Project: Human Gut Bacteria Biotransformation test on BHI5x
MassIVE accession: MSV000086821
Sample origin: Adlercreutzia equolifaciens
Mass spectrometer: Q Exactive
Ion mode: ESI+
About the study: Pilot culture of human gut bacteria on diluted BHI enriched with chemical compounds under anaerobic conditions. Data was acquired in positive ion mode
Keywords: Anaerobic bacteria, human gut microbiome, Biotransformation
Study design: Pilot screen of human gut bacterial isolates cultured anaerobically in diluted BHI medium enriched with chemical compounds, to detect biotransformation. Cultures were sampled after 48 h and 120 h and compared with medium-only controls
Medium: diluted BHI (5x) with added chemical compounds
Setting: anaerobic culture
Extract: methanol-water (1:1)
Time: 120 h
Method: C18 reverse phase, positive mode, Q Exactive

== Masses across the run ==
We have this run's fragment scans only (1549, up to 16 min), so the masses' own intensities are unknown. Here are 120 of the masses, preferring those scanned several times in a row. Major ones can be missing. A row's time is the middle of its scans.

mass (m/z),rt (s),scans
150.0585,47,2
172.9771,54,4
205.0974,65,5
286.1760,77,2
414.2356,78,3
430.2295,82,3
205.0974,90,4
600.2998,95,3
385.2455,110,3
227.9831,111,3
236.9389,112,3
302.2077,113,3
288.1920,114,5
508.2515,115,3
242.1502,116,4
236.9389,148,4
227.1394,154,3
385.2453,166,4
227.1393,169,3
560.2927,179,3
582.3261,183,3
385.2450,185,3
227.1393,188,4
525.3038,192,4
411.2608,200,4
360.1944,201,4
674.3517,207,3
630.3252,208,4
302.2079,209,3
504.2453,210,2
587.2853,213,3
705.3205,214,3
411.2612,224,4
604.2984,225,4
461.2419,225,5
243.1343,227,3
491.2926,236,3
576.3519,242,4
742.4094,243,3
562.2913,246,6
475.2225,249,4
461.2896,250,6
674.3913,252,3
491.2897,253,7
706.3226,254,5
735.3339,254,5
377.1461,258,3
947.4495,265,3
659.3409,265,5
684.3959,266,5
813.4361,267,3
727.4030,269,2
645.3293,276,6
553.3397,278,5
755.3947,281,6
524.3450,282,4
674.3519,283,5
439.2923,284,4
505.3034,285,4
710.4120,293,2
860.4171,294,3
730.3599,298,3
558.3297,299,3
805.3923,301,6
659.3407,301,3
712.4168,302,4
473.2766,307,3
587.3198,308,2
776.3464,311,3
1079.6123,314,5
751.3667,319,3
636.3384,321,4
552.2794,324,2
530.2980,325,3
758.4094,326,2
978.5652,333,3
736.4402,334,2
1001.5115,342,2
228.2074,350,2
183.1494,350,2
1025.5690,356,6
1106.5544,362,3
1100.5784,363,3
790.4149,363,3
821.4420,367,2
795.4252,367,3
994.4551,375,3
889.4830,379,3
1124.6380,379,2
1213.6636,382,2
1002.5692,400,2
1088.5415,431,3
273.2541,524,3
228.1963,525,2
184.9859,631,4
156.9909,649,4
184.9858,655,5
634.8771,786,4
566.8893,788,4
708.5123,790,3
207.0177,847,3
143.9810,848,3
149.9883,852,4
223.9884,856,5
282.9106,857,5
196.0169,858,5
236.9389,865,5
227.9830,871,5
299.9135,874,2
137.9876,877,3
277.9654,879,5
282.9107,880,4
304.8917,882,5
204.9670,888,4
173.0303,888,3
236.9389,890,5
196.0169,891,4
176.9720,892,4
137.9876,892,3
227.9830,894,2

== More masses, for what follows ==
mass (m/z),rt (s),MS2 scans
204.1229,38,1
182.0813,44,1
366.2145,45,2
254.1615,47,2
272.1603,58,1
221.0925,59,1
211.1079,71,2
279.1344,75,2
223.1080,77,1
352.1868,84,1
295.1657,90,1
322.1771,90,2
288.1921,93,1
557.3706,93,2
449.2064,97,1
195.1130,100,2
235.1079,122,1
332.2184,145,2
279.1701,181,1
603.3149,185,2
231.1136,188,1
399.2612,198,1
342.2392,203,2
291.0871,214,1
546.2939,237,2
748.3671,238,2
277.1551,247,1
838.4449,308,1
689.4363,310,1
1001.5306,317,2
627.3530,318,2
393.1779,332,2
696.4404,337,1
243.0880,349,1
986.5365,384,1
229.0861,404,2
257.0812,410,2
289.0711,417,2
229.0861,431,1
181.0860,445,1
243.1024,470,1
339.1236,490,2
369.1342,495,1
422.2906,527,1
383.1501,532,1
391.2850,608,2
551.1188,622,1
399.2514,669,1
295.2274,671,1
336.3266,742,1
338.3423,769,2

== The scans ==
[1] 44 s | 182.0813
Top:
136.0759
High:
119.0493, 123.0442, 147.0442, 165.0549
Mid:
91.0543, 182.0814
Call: [M+H]+ of Tyrosine (C9H11NO3); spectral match. NC(Cc1ccc(O)cc1)C(=O)O. Class: Organic acids and derivatives / Carboxylic acids and derivatives.
Annotated peaks:
- 91.0543: C7H7+
- 119.0493: C8H7O+
- 123.0442: C7H7O2+
- 136.0759: C8H10NO+
- 147.0442: C9H7O2+
- 165.0549: C9H9O3+
- 182.0814: C9H12NO3+ (precursor)

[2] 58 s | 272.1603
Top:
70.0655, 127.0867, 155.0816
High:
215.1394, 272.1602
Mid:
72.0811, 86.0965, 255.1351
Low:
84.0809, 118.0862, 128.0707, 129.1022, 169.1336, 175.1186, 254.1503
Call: [M+H]+ of C12H21N3O4; a weak lead is Gly-Pro-Val, CC(C)C(NC(=O)C1CCCN1C(=O)CN)C(=O)O or something close to it. Confidence 0.57. Likely class: Polypeptides.
Annotated peaks:
- 70.0655: C4H8N+
- 72.0811: C4H10N+
- 86.0965: C5H12N+
- 127.0867: C6H11N2O+
- 155.0816: C7H11N2O2+
- 215.1394: C10H19N2O3+
- 255.1351: C12H19N2O4+
- 272.1602: C12H22N3O4+ (precursor)

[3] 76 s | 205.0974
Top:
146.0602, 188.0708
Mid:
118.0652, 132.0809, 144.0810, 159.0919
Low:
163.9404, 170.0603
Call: Putatively Tryptophan (C11H12N2O2, [M+H]+): c1ccc2[nH]cc(CC(N)C(=O)O)c2c1 The spectrum does not separate it from O=C(O)CNCc1c[nH]c2ccccc12. (Organoheterocyclic compounds / Indoles and derivatives).
Annotated peaks:
- 118.0652: C8H8N+
- 132.0809: C9H10N+
- 144.0810: C10H10N+
- 146.0602: C9H8NO+
- 159.0919: C10H11N2+
- 170.0603: C11H8NO+
- 188.0708: C11H10NO2+

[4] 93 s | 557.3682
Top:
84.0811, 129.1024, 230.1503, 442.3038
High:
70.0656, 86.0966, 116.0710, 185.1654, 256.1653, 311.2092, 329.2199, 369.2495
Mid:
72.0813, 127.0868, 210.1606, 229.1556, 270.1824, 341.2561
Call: [M+H]+ of C26H48N6O7; a weak lead is CCC(C)C(NC(=O)C(NC(=O)C(CCCCN)NC(=O)C(N)C(C)O)C(C)C)C(=O)N1CCCC1C(=O)O or something close to it. Confidence 0.51.
Possible structures for C26H48N6O7 [M+H]+ (probability):
- CCC(C)C(NC(=O)C(NC(=O)C(CCCCN)NC(=O)C(N)C(C)O)C(C)C)C(=O)N1CCCC1C(=O)O 0.14
- something else 0.86
Annotated peaks:
- 70.0656: C4H8N+
- 72.0813: C4H10N+
- 84.0811: C5H10N+
- 86.0966: C5H12N+
- 116.0710: C5H10NO2+
- 127.0868: C6H11N2O+
- 129.1024: C6H13N2O+
- 185.1654: C10H21N2O+
- 210.1606: C11H20N3O+
- 229.1556: C11H21N2O3+
- 230.1503: C10H20N3O3+
- 256.1653: C12H22N3O3+
- 270.1824: C13H24N3O3+
- 369.2495: C18H33N4O4+
- 442.3038: C21H40N5O5+

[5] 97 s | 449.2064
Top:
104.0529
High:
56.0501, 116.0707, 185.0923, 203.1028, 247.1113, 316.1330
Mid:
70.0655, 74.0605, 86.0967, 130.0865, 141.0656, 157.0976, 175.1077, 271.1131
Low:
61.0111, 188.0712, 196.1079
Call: [M+H]+ of C18H32N4O7S; a weak lead is CSCCC(NC(=O)C(NC(=O)C(N)C(C)O)C(C)O)C(=O)N1CCCC1C(=O)O or something close to it. Confidence 0.56. Likely class: Carboxylic acids and derivatives.
Annotated peaks:
- 56.0501: C3H6N+
- 70.0655: C4H8N+
- 74.0605: C3H8NO+
- 86.0967: C5H12N+
- 104.0529: C4H10NS+
- 116.0707: C5H10NO2+
- 130.0865: C6H12NO2+
- 141.0656: C6H9N2O2+
- 157.0976: C7H13N2O2+
- 175.1077: C7H15N2O3+
- 185.0923: C8H13N2O3+
- 203.1028: C8H15N2O4+
- 247.1113: C10H19N2O3S+
- 316.1330: C13H22N3O4S+

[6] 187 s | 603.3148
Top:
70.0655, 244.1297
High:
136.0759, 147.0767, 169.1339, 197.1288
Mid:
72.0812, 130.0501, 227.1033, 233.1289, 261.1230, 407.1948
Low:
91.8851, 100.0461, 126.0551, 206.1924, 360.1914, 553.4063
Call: [M+H]+ of C29H42N6O8; probably CC(C)C(N)C(=O)N1CCCC1C(=O)NC(Cc1ccc(O)cc1)C(=O)N1CCCC1C(=O)NC(CCC(N)=O)C(=O)O or a near isomer. Confidence 0.79. Likely class: Polypeptides.
Annotated peaks:
- 70.0655: C4H8N+
- 72.0812: C4H10N+
- 130.0501: C5H8NO3+
- 136.0759: C8H10NO+
- 147.0767: C5H11N2O3+
- 169.1339: C9H17N2O+
- 197.1288: C10H17N2O2+
- 227.1033: C10H15N2O4+
- 233.1289: C13H17N2O2+
- 244.1297: C10H18N3O4+
- 261.1230: C14H17N2O3+

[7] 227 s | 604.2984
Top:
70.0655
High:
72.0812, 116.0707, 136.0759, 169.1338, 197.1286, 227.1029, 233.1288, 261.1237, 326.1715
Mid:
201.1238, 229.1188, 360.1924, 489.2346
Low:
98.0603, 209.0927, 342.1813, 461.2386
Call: [M+H]+ of C29H41N5O9; a weak lead is beta-casochemotide-1, CC(C)C(NC(=O)C1CCCN1C(=O)C(N)Cc1ccc(O)cc1)C(=O)NC(CCC(=O)O)C(=O)N1CCCC1C(=O)O or something close to it. Confidence 0.52. Likely class: Polypeptides.
Annotated peaks:
- 70.0655: C4H8N+
- 72.0812: C4H10N+
- 116.0707: C5H10NO2+
- 136.0759: C8H10NO+
- 169.1338: C9H17N2O+
- 197.1286: C10H17N2O2+
- 201.1238: C9H17N2O3+
- 227.1029: C10H15N2O4+
- 229.1188: C10H17N2O4+
- 233.1288: C13H17N2O2+
- 261.1237: C14H17N2O3+
- 326.1715: C15H24N3O5+
- 360.1924: C19H26N3O4+
- 489.2346: C24H33N4O7+

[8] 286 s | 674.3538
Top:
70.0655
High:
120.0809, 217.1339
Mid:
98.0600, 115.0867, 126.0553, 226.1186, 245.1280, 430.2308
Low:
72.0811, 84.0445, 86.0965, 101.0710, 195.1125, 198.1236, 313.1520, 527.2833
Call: [M+H]+ of C32H47N7O9; a weak lead is CC(C)C(NC(=O)C(CO)NC(=O)C(CCC(N)=O)NC(=O)C1CCCN1C(=O)C1CCCN1C(=O)C(N)Cc1ccccc1)C(=O)O or something close to it. Confidence 0.70.
Annotated peaks:
- 70.0655: C4H8N+
- 98.0600: C5H8NO+
- 115.0867: C5H11N2O+
- 120.0809: C8H10N+
- 126.0553: C6H8NO2+
- 217.1339: C13H17N2O+
- 226.1186: C10H16N3O3+
- 245.1280: C14H17N2O2+
- 430.2308: C18H32N5O7+

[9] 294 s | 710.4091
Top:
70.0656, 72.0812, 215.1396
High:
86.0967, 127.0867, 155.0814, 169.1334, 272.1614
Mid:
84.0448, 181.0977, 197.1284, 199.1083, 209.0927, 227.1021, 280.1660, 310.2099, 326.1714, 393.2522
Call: [M+H]+ of C33H55N7O10; probably CC(C)CC(NC(=O)C(NC(=O)C1CCCN1C(=O)C(N)CCC(=O)O)C(C)C)C(=O)NCC(=O)N1CCCC1C(=O)NC(C(=O)O)C(C)C or a near isomer. Confidence 0.74.
Annotated peaks:
- 70.0656: C4H8N+
- 72.0812: C4H10N+
- 84.0448: C4H6NO+
- 86.0967: C5H12N+
- 127.0867: C6H11N2O+
- 155.0814: C7H11N2O2+
- 169.1334: C9H17N2O+
- 181.0977: C9H13N2O2+
- 197.1284: C10H17N2O2+
- 199.1083: C9H15N2O3+
- 209.0927: C10H13N2O3+
- 215.1396: C10H19N2O3+
- 227.1021: C10H15N2O4+
- 280.1660: C14H22N3O3+
- 326.1714: C15H24N3O5+

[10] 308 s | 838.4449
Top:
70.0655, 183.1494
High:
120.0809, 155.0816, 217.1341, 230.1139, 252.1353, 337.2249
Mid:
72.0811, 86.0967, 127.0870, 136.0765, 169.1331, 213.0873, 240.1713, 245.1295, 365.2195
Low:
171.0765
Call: [M+H]+ of C41H59N9O10; a weak lead is CCC(C)C(NC(=O)C1CCCN1C(=O)CNC(=O)C1CCCN1C(=O)C(Cc1ccccc1)NC(=O)C1CCCN1)C(=O)N1CCCC1C(=O)NC(CC(N)=O)C(=O)O or something close to it. Confidence 0.51.
Possible structures for C41H59N9O10 [M+H]+ (probability):
- CCC(C)C(NC(=O)C1CCCN1C(=O)CNC(=O)C1CCCN1C(=O)C(Cc1ccccc1)NC(=O)C1CCCN1)C(=O)N1CCCC1C(=O)NC(CC(N)=O)C(=O)O 0.42
- CC(C)CC(NC(=O)C1CCCN1C(=O)CNC(=O)C1CCCN1C(=O)C(Cc1ccccc1)NC(=O)C1CCCN1)C(=O)N1CCCC1C(=O)NC(CC(N)=O)C(=O)O (in silico) 0.03
- something else 0.55
Annotated peaks:
- 70.0655: C4H8N+
- 72.0811: C4H10N+
- 86.0967: C5H12N+
- 120.0809: C8H10N+
- 127.0870: C6H11N2O+
- 136.0765: C8H10NO+
- 155.0816: C7H11N2O2+
- 169.1331: C9H17N2O+
- 183.1494: C10H19N2O+
- 213.0873: C9H13N2O4+
- 217.1341: C13H17N2O+
- 230.1139: C9H16N3O4+
- 240.1713: C12H22N3O2+
- 245.1295: C14H17N2O2+
- 252.1353: C12H18N3O3+
- 337.2249: C19H31NO4+•

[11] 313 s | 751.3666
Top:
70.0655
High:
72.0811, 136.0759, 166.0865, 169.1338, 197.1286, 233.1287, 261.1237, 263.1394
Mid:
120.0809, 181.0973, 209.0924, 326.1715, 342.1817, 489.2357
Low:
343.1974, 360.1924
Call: [M+H]+ of C38H50N6O10; a weak lead is CC(C)C(NC(=O)C1CCCN1C(=O)C(N)Cc1ccc(O)cc1)C(=O)NC(CCC(=O)O)C(=O)N1CCCC1C(=O)NC(Cc1ccccc1)C(=O)O or something close to it. Confidence 0.63. Likely class: Carboxylic acids and derivatives.
Annotated peaks:
- 70.0655: C4H8N+
- 72.0811: C4H10N+
- 120.0809: C8H10N+
- 136.0759: C8H10NO+
- 166.0865: C9H12NO2+
- 169.1338: C9H17N2O+
- 181.0973: C9H13N2O2+
- 197.1286: C10H17N2O2+
- 209.0924: C10H13N2O3+
- 233.1287: C13H17N2O2+
- 261.1237: C14H17N2O3+
- 263.1394: C14H19N2O3+
- 326.1715: C15H24N3O5+
- 342.1817: C19H24N3O3+
- 489.2357: C24H33N4O7+

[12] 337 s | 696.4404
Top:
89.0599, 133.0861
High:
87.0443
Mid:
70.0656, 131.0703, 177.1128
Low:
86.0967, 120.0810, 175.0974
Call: Likely HO-PEG15-OH, OCCOCCOCCOCCOCCOCCOCCOCCOCCOCCOCCOCCOCCOCCOCCO (C30H62O16, [M+NH4]+). Confidence 0.88. Likely class: Organooxygen compounds.
Possible structures for C30H62O16 [M+NH4]+ (probability):
- HO-PEG15-OH, OCCOCCOCCOCCOCCOCCOCCOCCOCCOCCOCCOCCOCCOCCOCCO 0.88
- something else 0.12
Annotated peaks:
- 87.0443: C4H7O2+
- 89.0599: C4H9O2+
- 131.0703: C6H11O3+
- 133.0861: C6H13O3+
- 177.1128: C8H17O4+

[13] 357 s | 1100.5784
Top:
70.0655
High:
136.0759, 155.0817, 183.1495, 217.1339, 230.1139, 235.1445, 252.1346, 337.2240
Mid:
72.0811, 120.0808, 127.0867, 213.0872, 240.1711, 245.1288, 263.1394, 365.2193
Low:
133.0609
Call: [M+H]+ of C55H77N11O13; a weak lead is CCC(C)C(NC(=O)C1CCCN1C(=O)CNC(=O)C1CCCN1C(=O)C(Cc1ccccc1)NC(=O)C1CCCN1C(=O)C(Cc1ccc(O)cc1)NC(=O)C(N)C(C)C)C(=O)N1CCCC1C(=O)NC(CC(N)=O)C(=O)O or something close to it. Confidence 0.56.
Annotated peaks:
- 70.0655: C4H8N+
- 72.0811: C4H10N+
- 120.0808: C8H10N+
- 127.0867: C6H11N2O+
- 136.0759: C8H10NO+
- 155.0817: C7H11N2O2+
- 183.1495: C10H19N2O+
- 213.0872: C9H13N2O4+
- 217.1339: C13H17N2O+
- 230.1139: C9H16N3O4+
- 235.1445: C13H19N2O2+
- 240.1711: C12H22N3O2+
- 245.1288: C14H17N2O2+
- 252.1346: C12H18N3O3+
- 263.1394: C14H19N2O3+
- 337.2240: C17H29N4O3+

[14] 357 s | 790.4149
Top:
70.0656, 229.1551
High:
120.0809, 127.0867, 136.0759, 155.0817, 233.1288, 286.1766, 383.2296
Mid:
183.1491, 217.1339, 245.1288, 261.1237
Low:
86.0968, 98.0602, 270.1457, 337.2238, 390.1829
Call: [M+H]+ of C41H55N7O9; a weak lead is CCC(C)C(NC(=O)C1CCCN1C(=O)CNC(=O)C1CCCN1C(=O)C(Cc1ccccc1)NC(=O)C1CCCN1C(=O)C(N)Cc1ccc(O)cc1)C(=O)O or something close to it. Confidence 0.70.
Annotated peaks:
- 70.0656: C4H8N+
- 120.0809: C8H10N+
- 127.0867: C6H11N2O+
- 136.0759: C8H10NO+
- 155.0817: C7H11N2O2+
- 183.1491: C10H19N2O+
- 217.1339: C13H17N2O+
- 229.1551: C11H21N2O3+
- 233.1288: C13H17N2O2+
- 245.1288: C14H17N2O2+
- 261.1237: C14H17N2O3+
- 286.1766: C13H24N3O4+
- 383.2296: C18H31N4O5+

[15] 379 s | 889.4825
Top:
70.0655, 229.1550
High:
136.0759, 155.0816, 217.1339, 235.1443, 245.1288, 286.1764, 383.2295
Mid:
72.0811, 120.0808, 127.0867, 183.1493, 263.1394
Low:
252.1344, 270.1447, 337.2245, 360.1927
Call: [M+H]+ of C46H64N8O10; a weak lead is CCC(C)C(NC(=O)C1CCCN1C(=O)CNC(=O)C1CCCN1C(=O)C(Cc1ccccc1)NC(=O)C1CCCN1C(=O)C(Cc1ccc(O)cc1)NC(=O)C(N)C(C)C)C(=O)O or something close to it. Confidence 0.52. Likely class: Carboxylic acids and derivatives.
Possible structures for C46H64N8O10 [M+H]+ (probability):
- CCC(C)C(NC(=O)C1CCCN1C(=O)CNC(=O)C1CCCN1C(=O)C(Cc1ccccc1)NC(=O)C1CCCN1C(=O)C(Cc1ccc(O)cc1)NC(=O)C(N)C(C)C)C(=O)O 0.23
- CCC(C)C(NC(=O)C1CCCN1C(=O)CNC(=O)C1CCCN1C(=O)C(Cc1ccccc1)NC(=O)C1CCCN1C(=O)C(NC(=O)C(N)Cc1ccc(O)cc1)C(C)C)C(=O)O (in silico) 0.03
- something else 0.74
Annotated peaks:
- 70.0655: C4H8N+
- 72.0811: C4H10N+
- 120.0808: C8H10N+
- 127.0867: C6H11N2O+
- 136.0759: C8H10NO+
- 155.0816: C7H11N2O2+
- 183.1493: C10H19N2O+
- 217.1339: C13H17N2O+
- 229.1550: C11H21N2O3+
- 235.1443: C13H19N2O2+
- 245.1288: C14H17N2O2+
- 263.1394: C14H19N2O3+
- 286.1764: C13H24N3O4+
- 383.2295: C18H31N4O5+

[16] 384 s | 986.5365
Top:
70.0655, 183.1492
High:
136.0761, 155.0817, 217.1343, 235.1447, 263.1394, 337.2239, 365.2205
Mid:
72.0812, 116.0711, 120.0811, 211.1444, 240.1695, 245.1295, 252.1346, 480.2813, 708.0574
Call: [M+H]+ of C51H71N9O11; a weak lead is CCC(C)C(NC(=O)C1CCCN1C(=O)CNC(=O)C1CCCN1C(=O)C(Cc1ccccc1)NC(=O)C1CCCN1C(=O)C(Cc1ccc(O)cc1)NC(=O)C(N)C(C)C)C(=O)N1CCCC1C(=O)O or something close to it. Confidence 0.52.
Possible structures for C51H71N9O11 [M+H]+ (probability):
- CCC(C)C(NC(=O)C1CCCN1C(=O)CNC(=O)C1CCCN1C(=O)C(Cc1ccccc1)NC(=O)C1CCCN1C(=O)C(Cc1ccc(O)cc1)NC(=O)C(N)C(C)C)C(=O)N1CCCC1C(=O)O 0.35
- something else 0.65
Annotated peaks:
- 70.0655: C4H8N+
- 72.0812: C4H10N+
- 116.0711: C5H10NO2+
- 120.0811: C8H10N+
- 136.0761: C8H10NO+
- 155.0817: C7H11N2O2+
- 183.1492: C10H19N2O+
- 211.1444: C11H19N2O2+
- 217.1343: C13H17N2O+
- 235.1447: C13H19N2O2+
- 245.1295: C14H17N2O2+
- 252.1346: C12H18N3O3+
- 263.1394: C14H19N2O3+
- 337.2239: C17H29N4O3+
- 365.2205: C19H25N8+

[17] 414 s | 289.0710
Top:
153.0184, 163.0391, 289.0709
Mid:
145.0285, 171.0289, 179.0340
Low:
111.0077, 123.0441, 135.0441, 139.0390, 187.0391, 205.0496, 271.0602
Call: [M+H]+ of C15H12O6; probably Eriodictyol, O=C1CC(c2ccc(O)c(O)c2)Oc2cc(O)cc(O)c21 or a near isomer. Confidence 0.89. Likely class: Linear 1,3-diarylpropanoids.
Possible structures for C15H12O6 [M+H]+ (probability):
- Eriodictyol, O=C1CC(c2ccc(O)c(O)c2)Oc2cc(O)cc(O)c21 0.47
- 2',3,4,4',6'-pentahydroxychalcone, O=C(C=Cc1ccc(O)c(O)c1)c1c(O)cc(O)cc1O 0.22
- something else 0.31
Annotated peaks:
- 135.0441: C8H7O2+
- 145.0285: C9H5O2+
- 153.0184: C7H5O4+
- 163.0391: C9H7O3+
- 171.0289: C7H7O5+
- 179.0340: C9H7O4+
- 271.0602: C15H11O5+
- 289.0709: C15H13O6+ (precursor)

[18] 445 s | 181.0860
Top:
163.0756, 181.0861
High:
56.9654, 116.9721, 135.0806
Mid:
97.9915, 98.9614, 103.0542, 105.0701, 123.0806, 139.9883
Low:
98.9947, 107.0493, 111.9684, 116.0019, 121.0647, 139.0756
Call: [M+H]+ of C10H12O3. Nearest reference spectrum 1-acetyl-2,4-dimethoxybenzene, COc1ccc(C(C)=O)c(OC)c1; the fit is partial, so an isomer is as likely. (Organic oxygen compounds / Organooxygen compounds).
Annotated peaks:
- 103.0542: C8H7+
- 105.0701: C8H9+
- 107.0493: C7H7O+
- 121.0647: C8H9O+
- 135.0806: C9H11O+
- 139.0756: C8H11O2+
- 163.0756: C10H11O2+
- 181.0861: C10H13O3+ (precursor)

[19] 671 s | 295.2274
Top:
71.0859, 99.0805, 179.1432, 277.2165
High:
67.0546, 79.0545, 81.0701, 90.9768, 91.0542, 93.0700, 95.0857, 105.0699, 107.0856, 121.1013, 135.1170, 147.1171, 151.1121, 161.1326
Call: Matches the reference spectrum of FA 18:3;O: C18H30O3, ion [M+H]+.
Annotated peaks:
- 67.0546: C5H7+
- 71.0859: C5H11+
- 79.0545: C6H7+
- 81.0701: C6H9+
- 91.0542: C7H7+
- 93.0700: C7H9+
- 95.0857: C7H11+
- 99.0805: C6H11O+
- 105.0699: C8H9+
- 107.0856: C8H11+
- 121.1013: C9H13+
- 135.1170: C10H15+
- 147.1171: C11H15+
- 151.1121: C10H15O+
- 161.1326: C12H17+
- 179.1432: C12H19O+
- 277.2165: C18H29O2+

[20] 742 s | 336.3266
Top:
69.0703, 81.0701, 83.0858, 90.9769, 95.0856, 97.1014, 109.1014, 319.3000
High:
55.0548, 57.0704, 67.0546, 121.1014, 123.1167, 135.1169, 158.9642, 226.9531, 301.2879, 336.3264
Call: A weak lead: FA 22:2 amide, C22H41NO, [M+H]+. Confidence 0.73.
Annotated peaks:
- 55.0548: C4H7+
- 57.0704: C4H9+
- 67.0546: C5H7+
- 69.0703: C5H9+
- 81.0701: C6H9+
- 83.0858: C6H11+
- 95.0856: C7H11+
- 97.1014: C7H13+
- 109.1014: C8H13+
- 121.1014: C9H13+
- 123.1167: C9H15+
- 135.1169: C10H15+
- 319.3000: C22H39O+
- 336.3264: C22H42NO+ (precursor)

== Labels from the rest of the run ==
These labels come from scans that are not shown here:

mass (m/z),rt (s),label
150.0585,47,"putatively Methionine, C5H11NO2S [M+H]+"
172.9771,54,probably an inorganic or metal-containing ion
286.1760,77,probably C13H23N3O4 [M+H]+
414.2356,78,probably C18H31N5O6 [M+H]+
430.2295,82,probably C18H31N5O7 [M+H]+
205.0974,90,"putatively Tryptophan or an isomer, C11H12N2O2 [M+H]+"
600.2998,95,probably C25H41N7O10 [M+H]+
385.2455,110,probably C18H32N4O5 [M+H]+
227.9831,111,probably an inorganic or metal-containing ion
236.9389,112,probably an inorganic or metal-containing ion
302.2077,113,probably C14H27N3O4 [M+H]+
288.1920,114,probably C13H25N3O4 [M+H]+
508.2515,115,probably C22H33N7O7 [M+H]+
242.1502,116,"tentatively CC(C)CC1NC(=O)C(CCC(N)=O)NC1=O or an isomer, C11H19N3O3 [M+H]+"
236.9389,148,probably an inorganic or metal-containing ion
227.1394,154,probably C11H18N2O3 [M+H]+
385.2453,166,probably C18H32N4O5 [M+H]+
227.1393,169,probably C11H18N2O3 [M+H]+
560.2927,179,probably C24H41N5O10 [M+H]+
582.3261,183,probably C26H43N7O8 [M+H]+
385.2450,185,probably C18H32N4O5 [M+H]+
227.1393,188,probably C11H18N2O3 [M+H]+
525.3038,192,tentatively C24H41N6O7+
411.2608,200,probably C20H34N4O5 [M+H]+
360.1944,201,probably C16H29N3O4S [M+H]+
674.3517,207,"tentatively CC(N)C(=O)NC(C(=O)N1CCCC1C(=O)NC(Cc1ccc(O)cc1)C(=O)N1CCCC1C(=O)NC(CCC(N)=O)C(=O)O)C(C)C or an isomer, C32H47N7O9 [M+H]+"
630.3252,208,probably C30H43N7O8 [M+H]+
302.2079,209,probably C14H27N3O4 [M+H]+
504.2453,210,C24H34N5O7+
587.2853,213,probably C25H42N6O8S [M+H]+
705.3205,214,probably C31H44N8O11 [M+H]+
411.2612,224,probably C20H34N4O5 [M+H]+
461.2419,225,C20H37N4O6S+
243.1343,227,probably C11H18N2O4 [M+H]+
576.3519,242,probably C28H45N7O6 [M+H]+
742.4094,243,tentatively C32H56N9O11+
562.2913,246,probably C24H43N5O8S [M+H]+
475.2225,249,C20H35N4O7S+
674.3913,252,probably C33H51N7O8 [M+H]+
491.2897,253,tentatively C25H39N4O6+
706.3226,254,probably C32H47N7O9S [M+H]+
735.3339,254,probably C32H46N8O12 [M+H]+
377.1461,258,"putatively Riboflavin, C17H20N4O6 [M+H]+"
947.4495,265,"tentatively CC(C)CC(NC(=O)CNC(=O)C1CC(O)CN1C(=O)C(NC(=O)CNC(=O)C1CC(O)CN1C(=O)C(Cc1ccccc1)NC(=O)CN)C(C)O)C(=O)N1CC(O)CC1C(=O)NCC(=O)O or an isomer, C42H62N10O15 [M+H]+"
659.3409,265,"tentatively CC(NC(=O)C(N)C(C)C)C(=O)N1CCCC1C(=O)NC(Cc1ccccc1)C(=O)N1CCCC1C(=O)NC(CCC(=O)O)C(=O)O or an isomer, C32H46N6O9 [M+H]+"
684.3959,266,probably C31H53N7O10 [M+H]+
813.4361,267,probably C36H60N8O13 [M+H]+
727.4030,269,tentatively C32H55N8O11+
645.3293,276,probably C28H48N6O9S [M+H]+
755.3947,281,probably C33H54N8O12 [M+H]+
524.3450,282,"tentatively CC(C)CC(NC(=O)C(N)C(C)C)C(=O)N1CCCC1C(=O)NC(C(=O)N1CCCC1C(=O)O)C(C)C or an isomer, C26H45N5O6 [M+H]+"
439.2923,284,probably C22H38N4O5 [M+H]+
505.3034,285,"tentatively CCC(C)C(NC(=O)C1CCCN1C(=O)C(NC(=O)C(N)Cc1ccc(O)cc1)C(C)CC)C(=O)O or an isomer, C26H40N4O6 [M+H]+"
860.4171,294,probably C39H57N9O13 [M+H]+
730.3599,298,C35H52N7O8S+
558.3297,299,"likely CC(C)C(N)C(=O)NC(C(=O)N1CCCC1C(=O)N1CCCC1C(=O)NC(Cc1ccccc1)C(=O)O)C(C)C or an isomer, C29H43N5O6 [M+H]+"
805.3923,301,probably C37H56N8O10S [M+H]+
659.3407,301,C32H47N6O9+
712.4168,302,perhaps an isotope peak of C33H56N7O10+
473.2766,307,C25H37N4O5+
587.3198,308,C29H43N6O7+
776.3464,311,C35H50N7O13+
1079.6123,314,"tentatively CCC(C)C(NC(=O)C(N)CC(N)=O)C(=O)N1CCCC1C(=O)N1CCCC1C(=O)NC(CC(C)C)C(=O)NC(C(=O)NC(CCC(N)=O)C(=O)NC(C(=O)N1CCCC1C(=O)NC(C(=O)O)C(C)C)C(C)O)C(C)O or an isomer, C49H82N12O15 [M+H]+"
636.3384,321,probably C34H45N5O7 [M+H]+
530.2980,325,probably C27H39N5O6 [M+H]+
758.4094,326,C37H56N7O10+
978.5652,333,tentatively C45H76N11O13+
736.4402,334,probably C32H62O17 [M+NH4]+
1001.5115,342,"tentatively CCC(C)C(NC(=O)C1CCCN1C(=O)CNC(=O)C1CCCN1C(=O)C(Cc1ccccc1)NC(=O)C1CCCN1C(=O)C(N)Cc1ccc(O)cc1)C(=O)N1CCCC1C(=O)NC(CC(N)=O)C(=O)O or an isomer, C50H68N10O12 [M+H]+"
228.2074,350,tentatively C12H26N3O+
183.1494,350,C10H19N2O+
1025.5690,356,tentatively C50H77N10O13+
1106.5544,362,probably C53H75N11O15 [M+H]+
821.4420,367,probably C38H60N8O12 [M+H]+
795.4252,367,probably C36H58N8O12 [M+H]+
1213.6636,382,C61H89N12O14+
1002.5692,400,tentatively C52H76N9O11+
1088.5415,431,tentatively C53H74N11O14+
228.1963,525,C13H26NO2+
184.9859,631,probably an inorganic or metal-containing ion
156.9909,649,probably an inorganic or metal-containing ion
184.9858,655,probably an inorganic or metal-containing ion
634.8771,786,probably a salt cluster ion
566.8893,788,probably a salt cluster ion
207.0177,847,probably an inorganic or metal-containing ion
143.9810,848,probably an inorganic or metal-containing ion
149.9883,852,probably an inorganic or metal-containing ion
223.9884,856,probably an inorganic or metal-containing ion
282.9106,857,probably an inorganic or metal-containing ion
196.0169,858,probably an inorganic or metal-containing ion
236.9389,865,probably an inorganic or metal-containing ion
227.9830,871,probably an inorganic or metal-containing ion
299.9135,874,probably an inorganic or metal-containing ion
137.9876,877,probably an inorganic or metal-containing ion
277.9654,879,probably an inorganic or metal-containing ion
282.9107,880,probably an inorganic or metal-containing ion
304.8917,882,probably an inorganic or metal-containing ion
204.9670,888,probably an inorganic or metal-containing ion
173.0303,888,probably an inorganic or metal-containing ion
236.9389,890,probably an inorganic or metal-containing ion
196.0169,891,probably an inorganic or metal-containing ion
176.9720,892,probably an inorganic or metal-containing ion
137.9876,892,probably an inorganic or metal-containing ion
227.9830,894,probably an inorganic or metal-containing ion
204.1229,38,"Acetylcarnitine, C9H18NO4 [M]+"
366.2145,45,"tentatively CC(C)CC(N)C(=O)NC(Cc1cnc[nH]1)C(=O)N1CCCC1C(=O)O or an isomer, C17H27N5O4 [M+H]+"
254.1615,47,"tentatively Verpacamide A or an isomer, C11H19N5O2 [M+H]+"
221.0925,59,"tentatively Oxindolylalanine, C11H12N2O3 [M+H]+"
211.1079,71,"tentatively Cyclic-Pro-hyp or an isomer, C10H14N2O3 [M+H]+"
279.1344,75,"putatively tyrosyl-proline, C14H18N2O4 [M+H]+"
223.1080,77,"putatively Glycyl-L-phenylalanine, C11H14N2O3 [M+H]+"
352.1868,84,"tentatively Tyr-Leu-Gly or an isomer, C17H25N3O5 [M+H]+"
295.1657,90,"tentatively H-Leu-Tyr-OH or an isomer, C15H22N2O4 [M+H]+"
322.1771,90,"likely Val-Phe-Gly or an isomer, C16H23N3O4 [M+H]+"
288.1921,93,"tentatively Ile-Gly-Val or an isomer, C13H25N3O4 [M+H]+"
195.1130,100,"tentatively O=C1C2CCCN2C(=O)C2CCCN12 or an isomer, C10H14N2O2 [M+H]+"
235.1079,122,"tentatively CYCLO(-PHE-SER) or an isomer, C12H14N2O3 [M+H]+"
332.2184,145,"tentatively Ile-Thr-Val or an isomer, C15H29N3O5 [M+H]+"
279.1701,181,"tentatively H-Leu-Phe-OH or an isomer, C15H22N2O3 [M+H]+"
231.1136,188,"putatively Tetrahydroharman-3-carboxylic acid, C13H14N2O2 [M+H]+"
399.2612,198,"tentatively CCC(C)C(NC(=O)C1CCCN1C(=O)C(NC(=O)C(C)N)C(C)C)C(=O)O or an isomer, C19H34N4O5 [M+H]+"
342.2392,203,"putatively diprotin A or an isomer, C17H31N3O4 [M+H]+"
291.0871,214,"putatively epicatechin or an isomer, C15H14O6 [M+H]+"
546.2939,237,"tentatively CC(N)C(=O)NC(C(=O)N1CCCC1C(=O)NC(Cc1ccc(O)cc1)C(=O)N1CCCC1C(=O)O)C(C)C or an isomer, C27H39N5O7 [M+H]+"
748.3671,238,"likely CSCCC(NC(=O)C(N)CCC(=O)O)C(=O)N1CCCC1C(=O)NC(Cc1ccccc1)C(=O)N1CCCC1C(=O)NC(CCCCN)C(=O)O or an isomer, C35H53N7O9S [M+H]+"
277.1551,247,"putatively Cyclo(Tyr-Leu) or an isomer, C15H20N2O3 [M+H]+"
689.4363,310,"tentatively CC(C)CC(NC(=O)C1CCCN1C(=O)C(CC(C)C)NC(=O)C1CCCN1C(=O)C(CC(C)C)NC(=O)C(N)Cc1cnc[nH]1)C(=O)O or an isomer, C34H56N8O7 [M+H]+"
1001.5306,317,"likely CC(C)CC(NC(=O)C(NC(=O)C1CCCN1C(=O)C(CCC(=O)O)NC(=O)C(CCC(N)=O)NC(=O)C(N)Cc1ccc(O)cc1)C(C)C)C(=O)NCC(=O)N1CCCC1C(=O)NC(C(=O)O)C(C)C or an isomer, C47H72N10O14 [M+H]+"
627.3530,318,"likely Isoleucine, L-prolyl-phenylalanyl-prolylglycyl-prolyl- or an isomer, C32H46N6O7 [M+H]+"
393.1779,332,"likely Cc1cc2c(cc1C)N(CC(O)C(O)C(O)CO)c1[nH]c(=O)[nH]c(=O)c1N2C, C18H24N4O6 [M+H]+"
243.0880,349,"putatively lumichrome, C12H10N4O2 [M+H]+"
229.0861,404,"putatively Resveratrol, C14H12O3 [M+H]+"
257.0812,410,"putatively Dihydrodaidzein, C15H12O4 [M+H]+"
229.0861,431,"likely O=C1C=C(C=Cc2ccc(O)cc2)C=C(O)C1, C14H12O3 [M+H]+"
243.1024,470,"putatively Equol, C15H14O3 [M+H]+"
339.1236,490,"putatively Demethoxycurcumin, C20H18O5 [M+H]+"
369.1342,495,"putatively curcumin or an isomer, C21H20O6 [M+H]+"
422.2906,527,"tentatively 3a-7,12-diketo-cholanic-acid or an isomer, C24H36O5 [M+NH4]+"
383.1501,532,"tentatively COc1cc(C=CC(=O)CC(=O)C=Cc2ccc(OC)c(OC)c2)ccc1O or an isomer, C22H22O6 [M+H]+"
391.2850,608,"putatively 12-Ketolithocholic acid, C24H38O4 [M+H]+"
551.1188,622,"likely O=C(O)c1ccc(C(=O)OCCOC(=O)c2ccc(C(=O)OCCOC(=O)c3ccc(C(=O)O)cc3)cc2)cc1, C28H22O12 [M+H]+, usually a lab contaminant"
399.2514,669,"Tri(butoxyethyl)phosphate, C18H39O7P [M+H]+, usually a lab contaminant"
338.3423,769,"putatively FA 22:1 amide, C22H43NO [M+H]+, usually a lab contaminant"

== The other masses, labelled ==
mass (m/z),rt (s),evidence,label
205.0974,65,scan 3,"putatively Tryptophan or an isomer, C11H12N2O2 [M+H]+"
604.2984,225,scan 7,"tentatively beta-casochemotide-1 or an isomer, C29H41N5O9 [M+H]+"
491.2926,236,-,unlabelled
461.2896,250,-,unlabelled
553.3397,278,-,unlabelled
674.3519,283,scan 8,"tentatively CC(C)C(NC(=O)C(CO)NC(=O)C(CCC(N)=O)NC(=O)C1CCCN1C(=O)C1CCCN1C(=O)C(N)Cc1ccccc1)C(=O)O or an isomer, C32H47N7O9 [M+H]+"
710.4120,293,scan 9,"likely CC(C)CC(NC(=O)C(NC(=O)C1CCCN1C(=O)C(N)CCC(=O)O)C(C)C)C(=O)NCC(=O)N1CCCC1C(=O)NC(C(=O)O)C(C)C or an isomer, C33H55N7O10 [M+H]+"
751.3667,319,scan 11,"tentatively CC(C)C(NC(=O)C1CCCN1C(=O)C(N)Cc1ccc(O)cc1)C(=O)NC(CCC(=O)O)C(=O)N1CCCC1C(=O)NC(Cc1ccccc1)C(=O)O or an isomer, C38H50N6O10 [M+H]+"
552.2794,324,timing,probably [M+Na]+ of the molecule that gives 530.2980 (C27H39N5O6)
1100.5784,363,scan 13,"tentatively CCC(C)C(NC(=O)C1CCCN1C(=O)CNC(=O)C1CCCN1C(=O)C(Cc1ccccc1)NC(=O)C1CCCN1C(=O)C(Cc1ccc(O)cc1)NC(=O)C(N)C(C)C)C(=O)N1CCCC1C(=O)NC(CC(N)=O)C(=O)O or an isomer, C55H77N11O13 [M+H]+"
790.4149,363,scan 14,"tentatively CCC(C)C(NC(=O)C1CCCN1C(=O)CNC(=O)C1CCCN1C(=O)C(Cc1ccccc1)NC(=O)C1CCCN1C(=O)C(N)Cc1ccc(O)cc1)C(=O)O or an isomer, C41H55N7O9 [M+H]+"
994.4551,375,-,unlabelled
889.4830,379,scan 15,"tentatively CCC(C)C(NC(=O)C1CCCN1C(=O)CNC(=O)C1CCCN1C(=O)C(Cc1ccccc1)NC(=O)C1CCCN1C(=O)C(Cc1ccc(O)cc1)NC(=O)C(N)C(C)C)C(=O)O or an isomer, C46H64N8O10 [M+H]+"
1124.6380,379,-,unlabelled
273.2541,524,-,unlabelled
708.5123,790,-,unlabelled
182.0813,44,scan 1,"putatively Tyrosine, C9H11NO3 [M+H]+"
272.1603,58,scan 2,"tentatively Gly-Pro-Val or an isomer, C12H21N3O4 [M+H]+"
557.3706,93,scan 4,"tentatively CCC(C)C(NC(=O)C(NC(=O)C(CCCCN)NC(=O)C(N)C(C)O)C(C)C)C(=O)N1CCCC1C(=O)O or an isomer, C26H48N6O7 [M+H]+"
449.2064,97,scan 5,"tentatively CSCCC(NC(=O)C(NC(=O)C(N)C(C)O)C(C)O)C(=O)N1CCCC1C(=O)O or an isomer, C18H32N4O7S [M+H]+"
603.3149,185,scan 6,"likely CC(C)C(N)C(=O)N1CCCC1C(=O)NC(Cc1ccc(O)cc1)C(=O)N1CCCC1C(=O)NC(CCC(N)=O)C(=O)O or an isomer, C29H42N6O8 [M+H]+"
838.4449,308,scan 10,"tentatively CCC(C)C(NC(=O)C1CCCN1C(=O)CNC(=O)C1CCCN1C(=O)C(Cc1ccccc1)NC(=O)C1CCCN1)C(=O)N1CCCC1C(=O)NC(CC(N)=O)C(=O)O or an isomer, C41H59N9O10 [M+H]+"
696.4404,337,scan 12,"likely HO-PEG15-OH, C30H62O16 [M+NH4]+, usually a lab contaminant"
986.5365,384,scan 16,"tentatively CCC(C)C(NC(=O)C1CCCN1C(=O)CNC(=O)C1CCCN1C(=O)C(Cc1ccccc1)NC(=O)C1CCCN1C(=O)C(Cc1ccc(O)cc1)NC(=O)C(N)C(C)C)C(=O)N1CCCC1C(=O)O or an isomer, C51H71N9O11 [M+H]+"
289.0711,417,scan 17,"likely Eriodictyol or an isomer, C15H12O6 [M+H]+"
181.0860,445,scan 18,"tentatively 1-acetyl-2,4-dimethoxybenzene or an isomer, C10H12O3 [M+H]+"
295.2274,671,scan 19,"putatively FA 18:3;O, C18H30O3 [M+H]+"
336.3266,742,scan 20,"tentatively FA 22:2 amide, C22H41NO [M+H]+, usually a lab contaminant"

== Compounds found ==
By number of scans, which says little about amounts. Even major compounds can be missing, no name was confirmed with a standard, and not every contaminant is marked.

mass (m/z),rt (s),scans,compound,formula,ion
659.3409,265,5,tentatively CC(NC(=O)C(N)C(C)C)C(=O)N1CCCC1C(=O)NC(Cc1ccccc1)C(=O)N1CCCC1C(=O)NC(CCC(=O)O)C(=O)O or an isomer,C32H46N6O9,[M+H]+
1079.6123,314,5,tentatively CCC(C)C(NC(=O)C(N)CC(N)=O)C(=O)N1CCCC1C(=O)N1CCCC1C(=O)NC(CC(C)C)C(=O)NC(C(=O)NC(CCC(N)=O)C(=O)NC(C(=O)N1CCCC1C(=O)NC(C(=O)O)C(C)C)C(C)O)C(C)O or an isomer,C49H82N12O15,[M+H]+
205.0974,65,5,putatively Tryptophan or an isomer,C11H12N2O2,[M+H]+
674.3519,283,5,tentatively CC(C)C(NC(=O)C(CO)NC(=O)C(CCC(N)=O)NC(=O)C1CCCN1C(=O)C1CCCN1C(=O)C(N)Cc1ccccc1)C(=O)O or an isomer,C32H47N7O9,[M+H]+
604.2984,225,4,tentatively beta-casochemotide-1 or an isomer,C29H41N5O9,[M+H]+
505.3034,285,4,tentatively CCC(C)C(NC(=O)C1CCCN1C(=O)C(NC(=O)C(N)Cc1ccc(O)cc1)C(C)CC)C(=O)O or an isomer,C26H40N4O6,[M+H]+
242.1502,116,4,tentatively CC(C)CC1NC(=O)C(CCC(N)=O)NC1=O or an isomer,C11H19N3O3,[M+H]+
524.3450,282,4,tentatively CC(C)CC(NC(=O)C(N)C(C)C)C(=O)N1CCCC1C(=O)NC(C(=O)N1CCCC1C(=O)O)C(C)C or an isomer,C26H45N5O6,[M+H]+
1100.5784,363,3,tentatively CCC(C)C(NC(=O)C1CCCN1C(=O)CNC(=O)C1CCCN1C(=O)C(Cc1ccccc1)NC(=O)C1CCCN1C(=O)C(Cc1ccc(O)cc1)NC(=O)C(N)C(C)C)C(=O)N1CCCC1C(=O)NC(CC(N)=O)C(=O)O or an isomer,C55H77N11O13,[M+H]+
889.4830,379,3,tentatively CCC(C)C(NC(=O)C1CCCN1C(=O)CNC(=O)C1CCCN1C(=O)C(Cc1ccccc1)NC(=O)C1CCCN1C(=O)C(Cc1ccc(O)cc1)NC(=O)C(N)C(C)C)C(=O)O or an isomer,C46H64N8O10,[M+H]+
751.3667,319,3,tentatively CC(C)C(NC(=O)C1CCCN1C(=O)C(N)Cc1ccc(O)cc1)C(=O)NC(CCC(=O)O)C(=O)N1CCCC1C(=O)NC(Cc1ccccc1)C(=O)O or an isomer,C38H50N6O10,[M+H]+
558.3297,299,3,likely CC(C)C(N)C(=O)NC(C(=O)N1CCCC1C(=O)N1CCCC1C(=O)NC(Cc1ccccc1)C(=O)O)C(C)C or an isomer,C29H43N5O6,[M+H]+
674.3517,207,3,tentatively CC(N)C(=O)NC(C(=O)N1CCCC1C(=O)NC(Cc1ccc(O)cc1)C(=O)N1CCCC1C(=O)NC(CCC(N)=O)C(=O)O)C(C)C or an isomer,C32H47N7O9,[M+H]+
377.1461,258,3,putatively Riboflavin,C17H20N4O6,[M+H]+
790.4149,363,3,tentatively CCC(C)C(NC(=O)C1CCCN1C(=O)CNC(=O)C1CCCN1C(=O)C(Cc1ccccc1)NC(=O)C1CCCN1C(=O)C(N)Cc1ccc(O)cc1)C(=O)O or an isomer,C41H55N7O9,[M+H]+
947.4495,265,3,tentatively CC(C)CC(NC(=O)CNC(=O)C1CC(O)CN1C(=O)C(NC(=O)CNC(=O)C1CC(O)CN1C(=O)C(Cc1ccccc1)NC(=O)CN)C(C)O)C(=O)N1CC(O)CC1C(=O)NCC(=O)O or an isomer,C42H62N10O15,[M+H]+
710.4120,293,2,likely CC(C)CC(NC(=O)C(NC(=O)C1CCCN1C(=O)C(N)CCC(=O)O)C(C)C)C(=O)NCC(=O)N1CCCC1C(=O)NC(C(=O)O)C(C)C or an isomer,C33H55N7O10,[M+H]+
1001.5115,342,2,tentatively CCC(C)C(NC(=O)C1CCCN1C(=O)CNC(=O)C1CCCN1C(=O)C(Cc1ccccc1)NC(=O)C1CCCN1C(=O)C(N)Cc1ccc(O)cc1)C(=O)N1CCCC1C(=O)NC(CC(N)=O)C(=O)O or an isomer,C50H68N10O12,[M+H]+
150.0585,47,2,putatively Methionine,C5H11NO2S,[M+H]+
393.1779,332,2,likely Cc1cc2c(cc1C)N(CC(O)C(O)C(O)CO)c1[nH]c(=O)[nH]c(=O)c1N2C,C18H24N4O6,[M+H]+
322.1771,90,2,likely Val-Phe-Gly or an isomer,C16H23N3O4,[M+H]+
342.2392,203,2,putatively diprotin A or an isomer,C17H31N3O4,[M+H]+
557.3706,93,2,tentatively CCC(C)C(NC(=O)C(NC(=O)C(CCCCN)NC(=O)C(N)C(C)O)C(C)C)C(=O)N1CCCC1C(=O)O or an isomer,C26H48N6O7,[M+H]+
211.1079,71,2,tentatively Cyclic-Pro-hyp or an isomer,C10H14N2O3,[M+H]+
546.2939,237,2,tentatively CC(N)C(=O)NC(C(=O)N1CCCC1C(=O)NC(Cc1ccc(O)cc1)C(=O)N1CCCC1C(=O)O)C(C)C or an isomer,C27H39N5O7,[M+H]+
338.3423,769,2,"putatively FA 22:1 amide, usually a lab contaminant",C22H43NO,[M+H]+
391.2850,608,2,putatively 12-Ketolithocholic acid,C24H38O4,[M+H]+
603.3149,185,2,likely CC(C)C(N)C(=O)N1CCCC1C(=O)NC(Cc1ccc(O)cc1)C(=O)N1CCCC1C(=O)NC(CCC(N)=O)C(=O)O or an isomer,C29H42N6O8,[M+H]+
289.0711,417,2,likely Eriodictyol or an isomer,C15H12O6,[M+H]+
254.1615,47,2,tentatively Verpacamide A or an isomer,C11H19N5O2,[M+H]+
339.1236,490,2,putatively Demethoxycurcumin,C20H18O5,[M+H]+
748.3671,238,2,likely CSCCC(NC(=O)C(N)CCC(=O)O)C(=O)N1CCCC1C(=O)NC(Cc1ccccc1)C(=O)N1CCCC1C(=O)NC(CCCCN)C(=O)O or an isomer,C35H53N7O9S,[M+H]+
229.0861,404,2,putatively Resveratrol,C14H12O3,[M+H]+
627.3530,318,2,"likely Isoleucine, L-prolyl-phenylalanyl-prolylglycyl-prolyl- or an isomer",C32H46N6O7,[M+H]+
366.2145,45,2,tentatively CC(C)CC(N)C(=O)NC(Cc1cnc[nH]1)C(=O)N1CCCC1C(=O)O or an isomer,C17H27N5O4,[M+H]+
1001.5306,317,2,likely CC(C)CC(NC(=O)C(NC(=O)C1CCCN1C(=O)C(CCC(=O)O)NC(=O)C(CCC(N)=O)NC(=O)C(N)Cc1ccc(O)cc1)C(C)C)C(=O)NCC(=O)N1CCCC1C(=O)NC(C(=O)O)C(C)C or an isomer,C47H72N10O14,[M+H]+
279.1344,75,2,putatively tyrosyl-proline,C14H18N2O4,[M+H]+
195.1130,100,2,tentatively O=C1C2CCCN2C(=O)C2CCCN12 or an isomer,C10H14N2O2,[M+H]+
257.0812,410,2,putatively Dihydrodaidzein,C15H12O4,[M+H]+
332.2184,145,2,tentatively Ile-Thr-Val or an isomer,C15H29N3O5,[M+H]+
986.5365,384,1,tentatively CCC(C)C(NC(=O)C1CCCN1C(=O)CNC(=O)C1CCCN1C(=O)C(Cc1ccccc1)NC(=O)C1CCCN1C(=O)C(Cc1ccc(O)cc1)NC(=O)C(N)C(C)C)C(=O)N1CCCC1C(=O)O or an isomer,C51H71N9O11,[M+H]+
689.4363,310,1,tentatively CC(C)CC(NC(=O)C1CCCN1C(=O)C(CC(C)C)NC(=O)C1CCCN1C(=O)C(CC(C)C)NC(=O)C(N)Cc1cnc[nH]1)C(=O)O or an isomer,C34H56N8O7,[M+H]+
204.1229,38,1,Acetylcarnitine,C9H18NO4,[M]+
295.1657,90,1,tentatively H-Leu-Tyr-OH or an isomer,C15H22N2O4,[M+H]+
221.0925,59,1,tentatively Oxindolylalanine,C11H12N2O3,[M+H]+
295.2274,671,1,putatively FA 18:3;O,C18H30O3,[M+H]+
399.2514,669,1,"Tri(butoxyethyl)phosphate, usually a lab contaminant",C18H39O7P,[M+H]+
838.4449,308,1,tentatively CCC(C)C(NC(=O)C1CCCN1C(=O)CNC(=O)C1CCCN1C(=O)C(Cc1ccccc1)NC(=O)C1CCCN1)C(=O)N1CCCC1C(=O)NC(CC(N)=O)C(=O)O or an isomer,C41H59N9O10,[M+H]+
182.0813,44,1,putatively Tyrosine,C9H11NO3,[M+H]+
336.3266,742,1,"tentatively FA 22:2 amide, usually a lab contaminant",C22H41NO,[M+H]+
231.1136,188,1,putatively Tetrahydroharman-3-carboxylic acid,C13H14N2O2,[M+H]+
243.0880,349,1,putatively lumichrome,C12H10N4O2,[M+H]+
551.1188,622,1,"likely O=C(O)c1ccc(C(=O)OCCOC(=O)c2ccc(C(=O)OCCOC(=O)c3ccc(C(=O)O)cc3)cc2)cc1, usually a lab contaminant",C28H22O12,[M+H]+
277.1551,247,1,putatively Cyclo(Tyr-Leu) or an isomer,C15H20N2O3,[M+H]+
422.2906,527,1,"tentatively 3a-7,12-diketo-cholanic-acid or an isomer",C24H36O5,[M+NH4]+
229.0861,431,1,likely O=C1C=C(C=Cc2ccc(O)cc2)C=C(O)C1,C14H12O3,[M+H]+
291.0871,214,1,putatively epicatechin or an isomer,C15H14O6,[M+H]+
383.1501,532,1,tentatively COc1cc(C=CC(=O)CC(=O)C=Cc2ccc(OC)c(OC)c2)ccc1O or an isomer,C22H22O6,[M+H]+
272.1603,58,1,tentatively Gly-Pro-Val or an isomer,C12H21N3O4,[M+H]+
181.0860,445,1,"tentatively 1-acetyl-2,4-dimethoxybenzene or an isomer",C10H12O3,[M+H]+
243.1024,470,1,putatively Equol,C15H14O3,[M+H]+
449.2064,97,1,tentatively CSCCC(NC(=O)C(NC(=O)C(N)C(C)O)C(C)O)C(=O)N1CCCC1C(=O)O or an isomer,C18H32N4O7S,[M+H]+
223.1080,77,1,putatively Glycyl-L-phenylalanine,C11H14N2O3,[M+H]+
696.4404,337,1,"likely HO-PEG15-OH, usually a lab contaminant",C30H62O16,[M+NH4]+
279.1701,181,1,tentatively H-Leu-Phe-OH or an isomer,C15H22N2O3,[M+H]+
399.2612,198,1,tentatively CCC(C)C(NC(=O)C1CCCN1C(=O)C(NC(=O)C(C)N)C(C)C)C(=O)O or an isomer,C19H34N4O5,[M+H]+
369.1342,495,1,putatively curcumin or an isomer,C21H20O6,[M+H]+
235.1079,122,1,tentatively CYCLO(-PHE-SER) or an isomer,C12H14N2O3,[M+H]+
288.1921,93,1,tentatively Ile-Gly-Val or an isomer,C13H25N3O4,[M+H]+
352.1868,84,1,tentatively Tyr-Leu-Gly or an isomer,C17H25N3O5,[M+H]+